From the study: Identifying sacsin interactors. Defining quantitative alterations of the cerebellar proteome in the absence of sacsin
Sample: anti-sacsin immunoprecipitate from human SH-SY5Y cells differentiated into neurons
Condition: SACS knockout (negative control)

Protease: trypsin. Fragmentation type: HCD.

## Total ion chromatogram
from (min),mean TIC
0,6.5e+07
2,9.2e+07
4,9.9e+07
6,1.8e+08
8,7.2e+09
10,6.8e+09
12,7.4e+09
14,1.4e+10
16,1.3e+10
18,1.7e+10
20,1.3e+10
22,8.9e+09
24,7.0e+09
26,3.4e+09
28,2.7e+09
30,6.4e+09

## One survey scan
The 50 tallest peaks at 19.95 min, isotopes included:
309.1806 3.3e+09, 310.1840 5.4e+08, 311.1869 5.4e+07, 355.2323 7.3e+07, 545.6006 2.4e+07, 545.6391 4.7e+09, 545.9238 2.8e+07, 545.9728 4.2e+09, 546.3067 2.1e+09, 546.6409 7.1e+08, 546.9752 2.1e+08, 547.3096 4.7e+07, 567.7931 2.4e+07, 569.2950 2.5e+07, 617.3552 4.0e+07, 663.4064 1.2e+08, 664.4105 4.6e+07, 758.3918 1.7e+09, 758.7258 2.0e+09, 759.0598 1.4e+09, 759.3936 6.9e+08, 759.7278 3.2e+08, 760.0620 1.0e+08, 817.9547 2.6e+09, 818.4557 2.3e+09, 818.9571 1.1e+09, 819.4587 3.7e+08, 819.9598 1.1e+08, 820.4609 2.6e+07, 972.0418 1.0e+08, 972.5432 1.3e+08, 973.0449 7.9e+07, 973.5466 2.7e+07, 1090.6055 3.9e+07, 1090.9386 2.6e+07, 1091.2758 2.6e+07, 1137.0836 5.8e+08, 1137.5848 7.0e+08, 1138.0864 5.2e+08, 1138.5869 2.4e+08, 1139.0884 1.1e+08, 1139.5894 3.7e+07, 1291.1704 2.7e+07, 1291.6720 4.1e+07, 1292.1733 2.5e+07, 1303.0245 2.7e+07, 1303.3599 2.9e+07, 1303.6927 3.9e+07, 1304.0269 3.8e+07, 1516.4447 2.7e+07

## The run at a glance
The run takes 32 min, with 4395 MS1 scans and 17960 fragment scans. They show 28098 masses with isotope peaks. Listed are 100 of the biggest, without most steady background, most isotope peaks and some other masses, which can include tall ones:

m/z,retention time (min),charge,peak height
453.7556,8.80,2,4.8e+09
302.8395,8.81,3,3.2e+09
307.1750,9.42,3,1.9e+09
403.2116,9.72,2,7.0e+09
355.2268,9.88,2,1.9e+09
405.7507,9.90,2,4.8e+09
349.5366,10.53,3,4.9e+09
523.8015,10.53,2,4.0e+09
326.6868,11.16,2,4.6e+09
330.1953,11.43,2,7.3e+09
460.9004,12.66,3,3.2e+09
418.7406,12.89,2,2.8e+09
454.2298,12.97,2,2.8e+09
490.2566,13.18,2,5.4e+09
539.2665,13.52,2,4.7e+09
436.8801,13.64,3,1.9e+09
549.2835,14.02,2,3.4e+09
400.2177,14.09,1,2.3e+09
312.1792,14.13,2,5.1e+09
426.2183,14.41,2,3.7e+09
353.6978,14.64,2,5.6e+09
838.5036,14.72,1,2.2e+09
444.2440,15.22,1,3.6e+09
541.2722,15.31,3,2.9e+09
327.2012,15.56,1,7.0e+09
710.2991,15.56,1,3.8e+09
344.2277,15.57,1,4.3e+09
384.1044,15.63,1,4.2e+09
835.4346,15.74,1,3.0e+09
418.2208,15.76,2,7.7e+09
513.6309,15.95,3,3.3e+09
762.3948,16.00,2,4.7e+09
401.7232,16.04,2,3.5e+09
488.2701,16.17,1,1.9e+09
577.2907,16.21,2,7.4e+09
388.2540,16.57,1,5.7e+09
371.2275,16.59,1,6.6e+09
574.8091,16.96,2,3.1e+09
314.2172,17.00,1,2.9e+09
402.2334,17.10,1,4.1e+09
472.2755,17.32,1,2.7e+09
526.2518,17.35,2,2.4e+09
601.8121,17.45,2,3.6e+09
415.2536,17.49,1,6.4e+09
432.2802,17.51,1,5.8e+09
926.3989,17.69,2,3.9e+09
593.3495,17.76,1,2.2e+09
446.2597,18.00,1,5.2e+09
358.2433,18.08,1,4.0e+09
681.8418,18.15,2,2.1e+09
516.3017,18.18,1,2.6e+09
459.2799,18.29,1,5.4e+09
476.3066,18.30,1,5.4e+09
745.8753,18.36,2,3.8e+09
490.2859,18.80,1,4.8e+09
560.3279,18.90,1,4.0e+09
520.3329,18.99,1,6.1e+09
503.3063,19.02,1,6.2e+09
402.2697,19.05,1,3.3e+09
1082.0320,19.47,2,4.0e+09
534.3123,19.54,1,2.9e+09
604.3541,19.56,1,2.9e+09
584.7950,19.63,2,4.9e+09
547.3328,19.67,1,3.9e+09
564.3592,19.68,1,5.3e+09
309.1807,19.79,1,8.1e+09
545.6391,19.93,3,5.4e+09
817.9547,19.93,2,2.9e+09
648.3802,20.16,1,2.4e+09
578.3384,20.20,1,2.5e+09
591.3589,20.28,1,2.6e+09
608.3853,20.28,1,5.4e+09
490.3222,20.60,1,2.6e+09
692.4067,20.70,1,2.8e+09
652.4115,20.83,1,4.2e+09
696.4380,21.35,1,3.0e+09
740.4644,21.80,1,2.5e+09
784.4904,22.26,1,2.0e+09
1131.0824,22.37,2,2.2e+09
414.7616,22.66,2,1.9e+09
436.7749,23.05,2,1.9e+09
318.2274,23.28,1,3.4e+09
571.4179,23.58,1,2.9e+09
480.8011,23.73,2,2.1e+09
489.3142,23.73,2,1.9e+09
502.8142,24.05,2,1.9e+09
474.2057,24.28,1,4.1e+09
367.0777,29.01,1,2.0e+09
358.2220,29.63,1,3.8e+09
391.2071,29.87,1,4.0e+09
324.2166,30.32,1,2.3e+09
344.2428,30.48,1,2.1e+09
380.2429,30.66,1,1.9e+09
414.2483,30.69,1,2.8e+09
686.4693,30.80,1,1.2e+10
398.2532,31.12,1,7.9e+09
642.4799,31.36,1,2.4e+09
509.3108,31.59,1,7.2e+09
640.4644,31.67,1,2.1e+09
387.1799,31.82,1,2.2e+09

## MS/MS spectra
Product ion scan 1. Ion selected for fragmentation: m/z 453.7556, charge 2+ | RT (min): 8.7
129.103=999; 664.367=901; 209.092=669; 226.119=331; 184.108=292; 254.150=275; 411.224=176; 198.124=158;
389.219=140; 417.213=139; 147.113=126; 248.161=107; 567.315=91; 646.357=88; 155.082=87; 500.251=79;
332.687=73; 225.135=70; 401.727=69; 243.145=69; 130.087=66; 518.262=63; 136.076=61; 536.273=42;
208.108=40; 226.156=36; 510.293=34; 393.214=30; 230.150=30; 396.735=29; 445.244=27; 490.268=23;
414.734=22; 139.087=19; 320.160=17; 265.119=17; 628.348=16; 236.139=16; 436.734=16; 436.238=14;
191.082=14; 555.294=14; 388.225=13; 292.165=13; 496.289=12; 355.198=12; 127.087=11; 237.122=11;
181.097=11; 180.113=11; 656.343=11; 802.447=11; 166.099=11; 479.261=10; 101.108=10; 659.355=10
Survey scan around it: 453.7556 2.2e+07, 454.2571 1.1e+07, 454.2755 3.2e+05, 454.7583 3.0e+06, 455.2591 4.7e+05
Ion assignments: Imm-K at 101.108, PG-CO internal at 127.087, y1-H2O+ at 129.103, y1-NH3+ at 130.087, Imm-Y at 136.076, y1+ at 147.113, PG internal at 155.082, b2-H2O+ at 225.135, b2-NH3+ at 226.119, KP internal at 226.156, y2-H2O+ at 230.150, YT-CO internal at 237.122, b2+ at 243.145, y2+ at 248.161, PGV internal at 254.150, YT internal at 265.119, GVY internal at 320.160, y6++ at 332.687, y7-NH3++ at 388.225, y3-H2O+ at 393.214, y7++ at 396.735, y3+ at 411.224, PGVY internal at 417.213, precursor-NH3++ at 445.244, b5-NH3+ at 479.261, b5+ at 496.289, y4+ at 510.293, PGVYT internal at 518.262, y5+ at 567.315, y6-H2O+ at 646.357, b6+ at 659.355, y6+ at 664.367
Ranking:
- NKPGVYTK | very high
Protein: Serine protease 1 (PRSS1, P00760, Bos taurus) (or a close relative), a common contaminant

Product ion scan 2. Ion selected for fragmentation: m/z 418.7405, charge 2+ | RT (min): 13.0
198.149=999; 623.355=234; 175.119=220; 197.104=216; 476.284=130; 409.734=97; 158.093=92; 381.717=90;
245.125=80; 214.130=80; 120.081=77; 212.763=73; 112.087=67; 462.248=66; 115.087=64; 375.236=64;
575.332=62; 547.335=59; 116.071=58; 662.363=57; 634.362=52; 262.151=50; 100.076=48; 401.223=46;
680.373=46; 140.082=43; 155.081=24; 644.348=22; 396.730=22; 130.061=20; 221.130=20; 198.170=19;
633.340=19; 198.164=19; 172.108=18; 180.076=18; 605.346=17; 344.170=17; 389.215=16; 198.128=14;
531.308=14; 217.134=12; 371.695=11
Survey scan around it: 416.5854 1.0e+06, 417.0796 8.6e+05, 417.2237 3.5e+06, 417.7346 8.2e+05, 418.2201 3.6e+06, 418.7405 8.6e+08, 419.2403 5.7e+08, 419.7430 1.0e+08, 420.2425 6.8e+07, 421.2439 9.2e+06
Ion assignments: Imm-R-NH3 at 112.087, Imm-F at 120.081, y1-NH3+ at 158.093, y1+ at 175.119, b2-NH3+ at 197.104, b2+ at 214.130, y2-NH3+ at 245.125, y2+ at 262.151, b3-NH3+ at 344.170, y3+ at 375.236, y6-NH3++ at 381.717, precursor-H2O++ at 409.734, b4+ at 462.248, y4+ at 476.284, a5+ at 547.335, b5+ at 575.332, y5-H2O+ at 605.346, y5+ at 623.355, b6-H2O+ at 644.348, b6+ at 662.363
Ranking:
- GRFTISR | high
Protein: Immunoglobulin gamma-1 heavy chain (P0DOX5) (or a close relative)

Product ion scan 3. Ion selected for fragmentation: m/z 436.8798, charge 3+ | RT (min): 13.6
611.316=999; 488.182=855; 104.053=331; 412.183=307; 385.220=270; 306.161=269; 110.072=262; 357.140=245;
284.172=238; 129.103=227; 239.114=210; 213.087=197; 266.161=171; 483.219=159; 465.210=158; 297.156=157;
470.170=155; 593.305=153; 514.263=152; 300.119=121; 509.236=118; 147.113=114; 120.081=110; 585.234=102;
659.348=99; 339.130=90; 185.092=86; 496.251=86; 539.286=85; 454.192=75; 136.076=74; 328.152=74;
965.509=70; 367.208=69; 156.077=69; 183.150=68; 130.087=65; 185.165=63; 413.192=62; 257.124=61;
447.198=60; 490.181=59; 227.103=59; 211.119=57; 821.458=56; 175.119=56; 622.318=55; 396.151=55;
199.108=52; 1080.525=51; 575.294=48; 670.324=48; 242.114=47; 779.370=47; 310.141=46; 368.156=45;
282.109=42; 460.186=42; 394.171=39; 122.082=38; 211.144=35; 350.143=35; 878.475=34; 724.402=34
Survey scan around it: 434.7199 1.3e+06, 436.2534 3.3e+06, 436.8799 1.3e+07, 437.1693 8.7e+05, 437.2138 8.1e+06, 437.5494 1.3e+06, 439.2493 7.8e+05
Ion assignments: Imm-M at 104.053, Imm-H at 110.072, y1-H2O+ at 129.103, y1-NH3+ at 130.087, y1+ at 147.113, PL-CO internal at 183.150, PD-CO internal at 185.092, PE-CO internal at 199.108, TH-CO internal at 211.119, PL internal at 211.144, PD internal at 213.087, PE internal at 227.103, TH internal at 239.114, SGP internal at 242.114, y2-H2O+ at 266.161, PDS-H2O internal at 282.109, y2+ at 284.172, y5-H2O++ at 297.156, PDS internal at 300.119, y5++ at 306.161, PET-H2O internal at 310.141, PET internal at 328.152, PDSG internal at 357.140, y3-H2O+ at 367.208, ETH internal at 368.156, y3+ at 385.220, PDSGP internal at 454.192, a5+ at 460.186, PETH internal at 465.210, b5-H2O+ at 470.170, b5+ at 488.182, y4-H2O+ at 496.251, y4+ at 514.263, b6+ at 585.234, y5-H2O+ at 593.305, y5+ at 611.316, y6+ at 724.402, y7+ at 821.458, y8+ at 878.475, y9+ at 965.509, y10+ at 1080.525
Ranking:
- MPDSGPLPETHK | very high
Protein: Neurosecretory protein VGF (VGF, O15240)

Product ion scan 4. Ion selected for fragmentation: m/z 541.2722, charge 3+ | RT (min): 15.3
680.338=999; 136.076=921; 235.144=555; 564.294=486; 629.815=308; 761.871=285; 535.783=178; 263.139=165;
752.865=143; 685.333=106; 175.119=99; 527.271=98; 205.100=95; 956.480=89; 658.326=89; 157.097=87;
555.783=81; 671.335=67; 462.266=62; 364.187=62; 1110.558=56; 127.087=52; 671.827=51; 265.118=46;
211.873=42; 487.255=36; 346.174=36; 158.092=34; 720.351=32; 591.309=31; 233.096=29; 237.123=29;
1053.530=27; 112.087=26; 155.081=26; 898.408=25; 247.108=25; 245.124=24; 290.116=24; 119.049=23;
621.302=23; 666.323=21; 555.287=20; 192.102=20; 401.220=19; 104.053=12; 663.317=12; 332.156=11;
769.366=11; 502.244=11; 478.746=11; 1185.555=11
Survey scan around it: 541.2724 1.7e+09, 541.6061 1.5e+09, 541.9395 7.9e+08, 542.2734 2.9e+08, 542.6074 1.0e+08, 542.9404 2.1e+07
Ion assignments: Imm-M at 104.053, Imm-R-NH3 at 112.087, GP-CO internal at 127.087, Imm-Y at 136.076, GP internal at 155.081, y1-NH3+ at 158.092, y1+ at 175.119, TM-CO internal at 205.100, TM internal at 233.096, a2+ at 235.144, YT-CO internal at 237.123, YT-H2O internal at 247.108, b2+ at 263.139, YT internal at 265.118, TMG internal at 290.116, y3-NH3+ at 332.156, b3-H2O+ at 346.174, b3+ at 364.187, y4+ at 462.266, y8-NH3++ at 478.746, y8++ at 487.255, y9-NH3++ at 527.271, y9++ at 535.783, y10-H2O++ at 555.287, y10-NH3++ at 555.783, y10++ at 564.294, y5+ at 591.309, y11-NH3++ at 621.302, y11++ at 629.815, y12-H2O++ at 671.335, b12-H2O++ at 671.827, y12++ at 680.338, y6+ at 720.351, y13-H2O++ at 752.865, y13++ at 761.871, y8-NH3+ at 956.480, y9-NH3+ at 1053.530, y10-NH3+ at 1110.558
Ranking:
- VYTMGPPREELSSR | very high

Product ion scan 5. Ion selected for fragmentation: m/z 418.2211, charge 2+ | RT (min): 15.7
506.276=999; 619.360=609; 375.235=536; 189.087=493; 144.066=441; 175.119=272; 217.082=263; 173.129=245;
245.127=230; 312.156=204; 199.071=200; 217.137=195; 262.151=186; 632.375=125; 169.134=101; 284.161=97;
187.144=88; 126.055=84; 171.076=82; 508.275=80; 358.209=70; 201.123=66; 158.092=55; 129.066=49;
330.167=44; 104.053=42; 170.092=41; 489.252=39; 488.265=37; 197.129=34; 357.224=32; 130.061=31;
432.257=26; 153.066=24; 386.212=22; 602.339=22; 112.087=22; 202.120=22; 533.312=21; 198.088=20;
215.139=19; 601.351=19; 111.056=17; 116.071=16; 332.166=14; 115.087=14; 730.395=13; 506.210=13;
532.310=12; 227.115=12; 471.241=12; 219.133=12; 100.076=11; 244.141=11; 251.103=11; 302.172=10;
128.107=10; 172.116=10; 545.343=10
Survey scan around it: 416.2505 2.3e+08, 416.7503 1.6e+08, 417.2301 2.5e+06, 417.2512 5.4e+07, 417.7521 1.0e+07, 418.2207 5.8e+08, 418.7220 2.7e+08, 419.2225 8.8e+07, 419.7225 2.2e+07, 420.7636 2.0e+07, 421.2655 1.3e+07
Ion assignments: Imm-M at 104.053, Imm-R-NH3 at 112.087, y1-NH3+ at 158.092, IS-CO internal at 173.129, y1+ at 175.119, TL-CO internal at 187.144, a2+ at 189.087, TL-H2O internal at 197.129, b2-H2O+ at 199.071, IS internal at 201.123, TL internal at 215.139, b2+ at 217.082, y2-H2O+ at 244.141, y2-NH3+ at 245.127, y2+ at 262.151, a3+ at 302.172, b3-H2O+ at 312.156, b3+ at 330.167, MIS internal at 332.166, y3-H2O+ at 357.224, y3-NH3+ at 358.209, y3+ at 375.235, y4-H2O+ at 488.265, y4-NH3+ at 489.252, y4+ at 506.276, y5-H2O+ at 601.351, y5-NH3+ at 602.339, y5+ at 619.360
Ranking:
- DTLMISR | very high

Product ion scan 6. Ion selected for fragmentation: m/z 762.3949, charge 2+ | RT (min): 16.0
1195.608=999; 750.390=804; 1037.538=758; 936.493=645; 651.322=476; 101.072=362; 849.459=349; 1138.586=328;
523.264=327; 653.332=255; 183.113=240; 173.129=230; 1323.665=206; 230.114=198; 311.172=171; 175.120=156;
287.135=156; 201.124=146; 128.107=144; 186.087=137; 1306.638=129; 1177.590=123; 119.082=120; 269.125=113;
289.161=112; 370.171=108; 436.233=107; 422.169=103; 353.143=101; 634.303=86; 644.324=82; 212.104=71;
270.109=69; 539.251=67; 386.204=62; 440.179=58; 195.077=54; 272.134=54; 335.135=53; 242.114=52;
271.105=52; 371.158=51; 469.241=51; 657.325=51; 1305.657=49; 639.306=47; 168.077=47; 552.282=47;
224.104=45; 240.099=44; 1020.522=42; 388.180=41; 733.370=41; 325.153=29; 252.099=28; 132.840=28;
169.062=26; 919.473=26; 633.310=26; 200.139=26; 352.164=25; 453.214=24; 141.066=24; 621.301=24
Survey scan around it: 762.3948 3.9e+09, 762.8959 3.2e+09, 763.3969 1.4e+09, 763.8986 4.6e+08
Ion assignments: Imm-Q at 101.072, a2+ at 173.129, y1+ at 175.120, b2-H2O+ at 183.113, QG internal at 186.087, b2+ at 201.124, TQ-H2O internal at 212.104, TQ internal at 230.114, TQG-H2O internal at 269.125, y2-NH3+ at 272.134, TQG internal at 287.135, y2+ at 289.161, b3-H2O+ at 311.172, b4+ at 386.204, TQGT internal at 388.180, y3+ at 436.233, b5-H2O+ at 469.241, y4+ at 523.264, y5-H2O+ at 633.310, y5+ at 651.322, y12-H2O++ at 653.332, b7-H2O+ at 657.325, y6-NH3+ at 733.370, y6+ at 750.390, y7+ at 849.459, y8-NH3+ at 919.473, y8+ at 936.493, y9+ at 1037.538, y10+ at 1138.586, y11-H2O+ at 1177.590, y11+ at 1195.608, y12-H2O+ at 1305.657, y12-NH3+ at 1306.638, y12+ at 1323.665
Ranking:
- VTQGTTSVVQSFNR | very high

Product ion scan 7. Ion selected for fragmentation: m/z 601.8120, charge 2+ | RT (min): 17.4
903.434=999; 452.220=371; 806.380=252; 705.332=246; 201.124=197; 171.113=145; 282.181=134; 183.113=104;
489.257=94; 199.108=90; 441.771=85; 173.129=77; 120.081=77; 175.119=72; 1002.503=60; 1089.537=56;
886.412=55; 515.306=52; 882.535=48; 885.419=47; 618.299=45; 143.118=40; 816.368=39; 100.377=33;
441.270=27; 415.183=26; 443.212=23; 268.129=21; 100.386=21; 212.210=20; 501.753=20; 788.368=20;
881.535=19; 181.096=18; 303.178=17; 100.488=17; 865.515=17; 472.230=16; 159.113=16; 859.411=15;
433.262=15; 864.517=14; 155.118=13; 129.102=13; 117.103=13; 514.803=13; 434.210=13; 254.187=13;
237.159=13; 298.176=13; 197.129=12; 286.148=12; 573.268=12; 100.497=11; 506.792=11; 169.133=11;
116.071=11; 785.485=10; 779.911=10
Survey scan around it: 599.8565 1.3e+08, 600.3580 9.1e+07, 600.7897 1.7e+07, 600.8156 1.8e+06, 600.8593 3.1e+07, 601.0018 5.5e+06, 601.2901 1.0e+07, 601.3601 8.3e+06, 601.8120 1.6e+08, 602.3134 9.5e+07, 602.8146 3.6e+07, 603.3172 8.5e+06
Ion assignments: VP-CO internal at 169.133, PT-CO internal at 171.113, a2+ at 173.129, y1+ at 175.119, PT-H2O internal at 181.096, b2-H2O+ at 183.113, VP internal at 197.129, PT internal at 199.108, b2+ at 201.124, b3-H2O+ at 282.181, y2-NH3+ at 286.148, VPT internal at 298.176, y2+ at 303.178, PTSE internal at 415.183, y7-H2O++ at 443.212, y7++ at 452.220, y3-NH3+ at 472.230, y3+ at 489.257, y8++ at 501.753, y4+ at 618.299, y5+ at 705.332, y6-H2O+ at 788.368, y6+ at 806.380, y7-H2O+ at 885.419, y7-NH3+ at 886.412, y7+ at 903.434, y8+ at 1002.503, y9+ at 1089.537
Ranking:
- LSVPTSEWQR | very high

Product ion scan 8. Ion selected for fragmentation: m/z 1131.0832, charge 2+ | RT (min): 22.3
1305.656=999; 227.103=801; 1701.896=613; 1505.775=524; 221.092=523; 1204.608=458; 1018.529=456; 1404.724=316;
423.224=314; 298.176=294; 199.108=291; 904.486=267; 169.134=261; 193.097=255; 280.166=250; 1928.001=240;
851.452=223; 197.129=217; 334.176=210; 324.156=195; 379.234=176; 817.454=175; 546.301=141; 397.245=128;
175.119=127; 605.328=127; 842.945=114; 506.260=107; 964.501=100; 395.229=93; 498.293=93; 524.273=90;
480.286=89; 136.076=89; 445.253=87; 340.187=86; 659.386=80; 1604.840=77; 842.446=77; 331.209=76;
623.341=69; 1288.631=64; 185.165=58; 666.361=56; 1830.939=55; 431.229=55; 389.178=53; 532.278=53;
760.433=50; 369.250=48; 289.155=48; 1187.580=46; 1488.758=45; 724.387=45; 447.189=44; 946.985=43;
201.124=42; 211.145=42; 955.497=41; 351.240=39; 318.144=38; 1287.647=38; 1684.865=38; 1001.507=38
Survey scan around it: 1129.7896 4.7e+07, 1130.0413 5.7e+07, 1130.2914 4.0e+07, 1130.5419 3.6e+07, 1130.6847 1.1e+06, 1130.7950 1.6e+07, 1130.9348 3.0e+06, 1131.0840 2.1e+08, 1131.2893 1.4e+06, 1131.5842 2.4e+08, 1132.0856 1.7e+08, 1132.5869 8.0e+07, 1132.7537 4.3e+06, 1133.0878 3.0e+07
Ion assignments: Imm-Y at 136.076, PV-CO internal at 169.134, y1+ at 175.119, a2+ at 193.097, PV internal at 197.129, PE-CO internal at 199.108, VT internal at 201.124, LP internal at 211.145, b2+ at 221.092, PE internal at 227.103, PVT-H2O internal at 280.166, PVT internal at 298.176, PEP internal at 324.156, y3+ at 331.209, b3+ at 334.176, LPE internal at 340.187, PVTV internal at 397.245, PEPV internal at 423.224, b4+ at 431.229, y4+ at 445.253, PVTVT internal at 498.293, PEPVT internal at 524.273, y5+ at 546.301, PEPVTV internal at 623.341, y6+ at 659.386, y7+ at 760.433, y8+ at 817.454, y16-H2O++ at 842.446, y16-NH3++ at 842.945, y16++ at 851.452, y9+ at 904.486, y18-H2O++ at 955.497, y18++ at 964.501, y10-NH3+ at 1001.507, y10+ at 1018.529, y11-NH3+ at 1187.580, y11+ at 1204.608, y12-H2O+ at 1287.647, y12-NH3+ at 1288.631, y12+ at 1305.656, y13+ at 1404.724, y14-NH3+ at 1488.758, y14+ at 1505.775, y15+ at 1604.840, y16-NH3+ at 1684.865, y16+ at 1701.896, y17+ at 1830.939, y18+ at 1928.001
Ranking:
- GYLPEPVTVTWNSGTLTNGVR | very high

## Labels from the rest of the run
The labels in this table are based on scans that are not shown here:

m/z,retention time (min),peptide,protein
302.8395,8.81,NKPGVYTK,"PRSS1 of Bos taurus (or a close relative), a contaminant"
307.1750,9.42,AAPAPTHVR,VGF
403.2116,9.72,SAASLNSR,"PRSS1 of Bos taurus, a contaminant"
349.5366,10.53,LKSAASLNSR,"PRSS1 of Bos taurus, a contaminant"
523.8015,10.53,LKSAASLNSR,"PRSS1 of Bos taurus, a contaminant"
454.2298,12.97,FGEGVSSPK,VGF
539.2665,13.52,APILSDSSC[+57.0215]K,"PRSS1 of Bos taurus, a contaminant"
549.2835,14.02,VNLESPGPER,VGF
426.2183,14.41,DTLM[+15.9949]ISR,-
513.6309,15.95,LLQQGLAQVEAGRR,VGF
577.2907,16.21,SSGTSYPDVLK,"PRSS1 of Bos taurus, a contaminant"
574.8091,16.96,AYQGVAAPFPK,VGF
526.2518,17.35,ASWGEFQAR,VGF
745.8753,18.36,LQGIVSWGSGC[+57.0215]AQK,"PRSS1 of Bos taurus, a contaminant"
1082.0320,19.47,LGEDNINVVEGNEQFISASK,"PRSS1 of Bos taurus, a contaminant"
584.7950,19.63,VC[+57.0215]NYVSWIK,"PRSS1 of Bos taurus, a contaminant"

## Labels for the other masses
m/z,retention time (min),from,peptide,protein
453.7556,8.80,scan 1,NKPGVYTK,"PRSS1 of Bos taurus (or a close relative), a contaminant"
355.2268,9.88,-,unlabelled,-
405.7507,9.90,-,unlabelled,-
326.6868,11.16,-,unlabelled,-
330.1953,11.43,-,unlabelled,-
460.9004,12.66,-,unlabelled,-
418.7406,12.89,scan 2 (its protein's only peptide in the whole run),GRFTISR,Immunoglobulin gamma-1 heavy chain (P0DOX5) (or a close relative) (rests on one peptide)
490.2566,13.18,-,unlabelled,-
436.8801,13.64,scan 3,MPDSGPLPETHK,VGF
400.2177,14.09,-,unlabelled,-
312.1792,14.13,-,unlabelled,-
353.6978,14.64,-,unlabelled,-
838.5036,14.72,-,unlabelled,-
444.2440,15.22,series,"probably an ethoxylated polymer, in a series with steps of C2H4O",-
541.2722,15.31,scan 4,VYTMGPPREELSSR,-
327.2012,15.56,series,"probably an ethoxylated polymer, in a series with steps of C2H4O",-
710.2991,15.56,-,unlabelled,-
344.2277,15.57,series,"probably an ethoxylated polymer, in a series with steps of C2H4O",-
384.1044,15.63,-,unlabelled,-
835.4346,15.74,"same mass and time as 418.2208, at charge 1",DTLMISR,-
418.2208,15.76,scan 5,DTLMISR,-
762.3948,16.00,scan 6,VTQGTTSVVQSFNR,-
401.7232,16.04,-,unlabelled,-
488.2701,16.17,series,"probably an ethoxylated polymer, in a series with steps of C2H4O",-
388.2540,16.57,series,"probably an ethoxylated polymer, in a series with steps of C2H4O",-
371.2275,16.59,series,"probably an ethoxylated polymer, in a series with steps of C2H4O",-
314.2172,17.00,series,"probably an ethoxylated polymer, in a series with steps of C2H4O",-
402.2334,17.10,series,"probably an ethoxylated polymer, in a series with steps of C2H4O",-
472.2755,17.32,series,"probably an ethoxylated polymer, in a series with steps of C2H4O",-
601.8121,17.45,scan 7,LSVPTSEWQR,-
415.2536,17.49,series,"probably an ethoxylated polymer, in a series with steps of C2H4O",-
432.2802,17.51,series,"probably an ethoxylated polymer, in a series with steps of C2H4O",-
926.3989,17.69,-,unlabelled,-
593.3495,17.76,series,"probably an ethoxylated polymer, in a series with steps of C2H4O",-
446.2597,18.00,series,"probably an ethoxylated polymer, in a series with steps of C2H4O",-
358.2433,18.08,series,"probably an ethoxylated polymer, in a series with steps of C2H4O",-
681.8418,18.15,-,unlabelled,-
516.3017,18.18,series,"probably an ethoxylated polymer, in a series with steps of C2H4O",-
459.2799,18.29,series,"probably an ethoxylated polymer, in a series with steps of C2H4O",-
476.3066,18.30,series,"probably an ethoxylated polymer, in a series with steps of C2H4O",-
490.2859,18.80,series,"probably an ethoxylated polymer, in a series with steps of C2H4O",-
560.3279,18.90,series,"probably an ethoxylated polymer, in a series with steps of C2H4O",-
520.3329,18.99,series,"probably an ethoxylated polymer, in a series with steps of C2H4O",-
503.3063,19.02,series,"probably an ethoxylated polymer, in a series with steps of C2H4O",-
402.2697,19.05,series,"probably an ethoxylated polymer, in a series with steps of C2H4O",-
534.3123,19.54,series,"probably an ethoxylated polymer, in a series with steps of C2H4O",-
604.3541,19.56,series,"probably an ethoxylated polymer, in a series with steps of C2H4O",-
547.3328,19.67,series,"probably an ethoxylated polymer, in a series with steps of C2H4O",-
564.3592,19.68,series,"probably an ethoxylated polymer, in a series with steps of C2H4O",-
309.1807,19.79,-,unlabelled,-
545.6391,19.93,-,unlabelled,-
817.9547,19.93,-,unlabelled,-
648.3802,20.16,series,"probably an ethoxylated polymer, in a series with steps of C2H4O",-
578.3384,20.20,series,"probably an ethoxylated polymer, in a series with steps of C2H4O",-
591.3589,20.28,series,"probably an ethoxylated polymer, in a series with steps of C2H4O",-
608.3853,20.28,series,"probably an ethoxylated polymer, in a series with steps of C2H4O",-
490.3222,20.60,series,"probably an ethoxylated polymer, in a series with steps of C2H4O",-
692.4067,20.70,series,"probably an ethoxylated polymer, in a series with steps of C2H4O",-
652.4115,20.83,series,"probably an ethoxylated polymer, in a series with steps of C2H4O",-
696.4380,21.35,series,"probably an ethoxylated polymer, in a series with steps of C2H4O",-
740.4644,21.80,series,"probably an ethoxylated polymer, in a series with steps of C2H4O",-
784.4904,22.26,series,"probably an ethoxylated polymer, in a series with steps of C2H4O",-
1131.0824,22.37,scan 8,GYLPEPVTVTWNSGTLTNGVR,-
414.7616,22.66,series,"probably an ethoxylated polymer, in a series with steps of C2H4O",-
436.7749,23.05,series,"probably an ethoxylated polymer, in a series with steps of C2H4O",-
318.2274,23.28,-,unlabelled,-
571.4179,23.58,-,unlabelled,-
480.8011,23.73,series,"probably an ethoxylated polymer, in a series with steps of C2H4O",-
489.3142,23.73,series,"probably an ethoxylated polymer, in a series with steps of C2H4O",-
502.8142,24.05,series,"probably an ethoxylated polymer, in a series with steps of C2H4O",-
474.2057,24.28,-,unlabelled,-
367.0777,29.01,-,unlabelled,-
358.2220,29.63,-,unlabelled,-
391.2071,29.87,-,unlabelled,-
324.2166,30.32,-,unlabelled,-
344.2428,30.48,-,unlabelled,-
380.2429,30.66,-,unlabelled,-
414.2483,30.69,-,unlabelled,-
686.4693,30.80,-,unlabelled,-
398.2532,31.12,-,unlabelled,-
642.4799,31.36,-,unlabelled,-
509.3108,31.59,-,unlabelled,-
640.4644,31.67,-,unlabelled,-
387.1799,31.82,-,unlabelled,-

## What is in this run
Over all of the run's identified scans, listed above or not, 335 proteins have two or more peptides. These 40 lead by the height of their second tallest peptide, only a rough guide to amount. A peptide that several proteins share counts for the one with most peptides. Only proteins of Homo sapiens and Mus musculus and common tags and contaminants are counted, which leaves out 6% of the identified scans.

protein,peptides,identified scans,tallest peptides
"Serine protease 1 (PRSS1, P00760, Bos taurus), a common contaminant",52,295,7.4e+09 7.0e+09 4.9e+09
"Neurosecretory protein VGF (VGF, O15240)",61,364,3.4e+09 3.3e+09 3.1e+09
"Myosin light chain 6B (MYL6B, P14649)",13,24,7.1e+08 5.8e+08 4.8e+07
"Keratin, type I cytoskeletal 10 (KRT10, P13645), a common contaminant",42,76,7.9e+08 5.7e+08 4.8e+08
"Keratin, type II cytoskeletal 1 (KRT1, P04264), a common contaminant",57,99,4.7e+08 4.5e+08 4.3e+08
"V-type proton ATPase 116 kDa subunit a 1 (ATP6V0A1, Q93050)",41,86,4.5e+08 4.3e+08 2.9e+08
"Isoform 2 of Tropomyosin alpha-3 chain (TPM3, P06753-2) (or a close relative)",19,29,4.4e+08 4.1e+08 1.8e+08
"Keratin, type I cytoskeletal 9 (KRT9, P35527), a common contaminant",37,65,4.7e+08 3.9e+08 3.2e+08
"Myosin-9 (MYH9, P35579)",159,293,5.2e+08 3.7e+08 3.5e+08
"Myosin light polypeptide 6 (MYL6, P60660)",9,24,8.9e+08 3.2e+08 2.0e+08
"Actin, cytoplasmic 2 (ACTG1, P63261)",24,48,3.3e+08 3.1e+08 2.9e+08
"Rho GTPase-activating protein 36 (ARHGAP36, Q6ZRI8)",30,71,2.9e+08 2.9e+08 2.3e+08
"Vimentin (VIM, P08670)",46,78,3.9e+08 2.6e+08 2.4e+08
"Keratin, type II cytoskeletal 2 epidermal (KRT2, P35908), a common contaminant",38,52,3.2e+08 2.2e+08 1.9e+08
"Tropomyosin alpha-4 chain (TPM4, P67936)",26,35,5.0e+08 1.8e+08 1.1e+08
"Flotillin-2 (FLOT2, Q14254)",28,38,2.9e+08 1.5e+08 1.4e+08
"Myosin-10 (MYH10, P35580)",103,158,1.3e+08 1.2e+08 1.2e+08
"Myosin regulatory light chain 12A (MYL12A, P19105) (or a close relative)",9,22,2.9e+08 1.2e+08 1.2e+08
"Immunoglobulin G-binding protein A (spa, P38507, Staphylococcus aureus), a common contaminant",14,21,1.6e+08 1.0e+08 4.5e+07
"Cytoskeleton-associated protein 4 (CKAP4, Q07065)",34,48,1.5e+08 9.9e+07 8.6e+07
"Putative RNA-binding protein Luc7-like 2 (LUC7L2, Q9Y383)",18,23,1.1e+08 8.3e+07 6.7e+07
"Arginine and glutamate-rich protein 1 (ARGLU1, Q9NWB6)",12,19,2.2e+08 7.7e+07 2.8e+07
"Flotillin-1 (FLOT1, O75955)",26,46,1.8e+08 7.5e+07 5.2e+07
"V-type proton ATPase subunit S1 (ATP6AP1, Q15904)",6,7,1.9e+08 7.2e+07 3.3e+07
"Secretogranin-1 (CHGB, P05060)",23,62,7.9e+07 6.6e+07 5.4e+07
"Keratin, type II cytoskeletal 5 (KRT5, P13647), a common contaminant",28,37,6.8e+07 6.4e+07 3.8e+07
"Isoform 3 of Tropomyosin alpha-1 chain (TPM1, P09493-3) (or a close relative)",4,5,1.1e+08 6.4e+07 4.0e+07
"Calmodulin-1 (CALM1, P0DP23)",8,14,4.8e+08 6.2e+07 5.8e+07
"Tubulin alpha-1A chain (TUBA1A, Q71U36) (or a close relative)",9,12,8.1e+07 5.3e+07 3.7e+07
"Keratin, type I cytoskeletal 14 (KRT14, P02533), a common contaminant",23,31,8.0e+07 5.1e+07 4.0e+07
"V-type proton ATPase catalytic subunit A (ATP6V1A, P38606)",15,15,5.7e+07 5.1e+07 1.6e+07
"Single-stranded DNA-binding protein, mitochondrial (SSBP1, Q04837)",7,11,1.3e+08 5.0e+07 3.4e+07
"Histone H3.1 (H3C1, P68431) (or a close relative)",6,10,6.4e+07 4.9e+07 2.3e+07
"Galanin peptides (GAL, P22466)",7,12,4.4e+07 4.2e+07 3.6e+07
"Large ribosomal subunit protein uL3 (RPL3, P39023)",12,18,5.6e+07 4.1e+07 2.4e+07
"Small ribosomal subunit protein uS13 (RPS18, P62269)",9,12,4.2e+07 4.1e+07 3.3e+07
"V-type proton ATPase 116 kDa subunit a 2 (ATP6V0A2, Q9Y487)",16,20,5.2e+07 4.0e+07 3.3e+07
"Elongation factor 1-alpha 1 (EEF1A1, P68104) (or a close relative)",12,16,6.7e+07 3.9e+07 3.7e+07
"Heterogeneous nuclear ribonucleoprotein M (HNRNPM, P52272)",26,35,7.2e+07 3.8e+07 3.5e+07
"Small ribosomal subunit protein uS14 (RPS29, P62273)",5,7,3.9e+07 3.7e+07 2.9e+07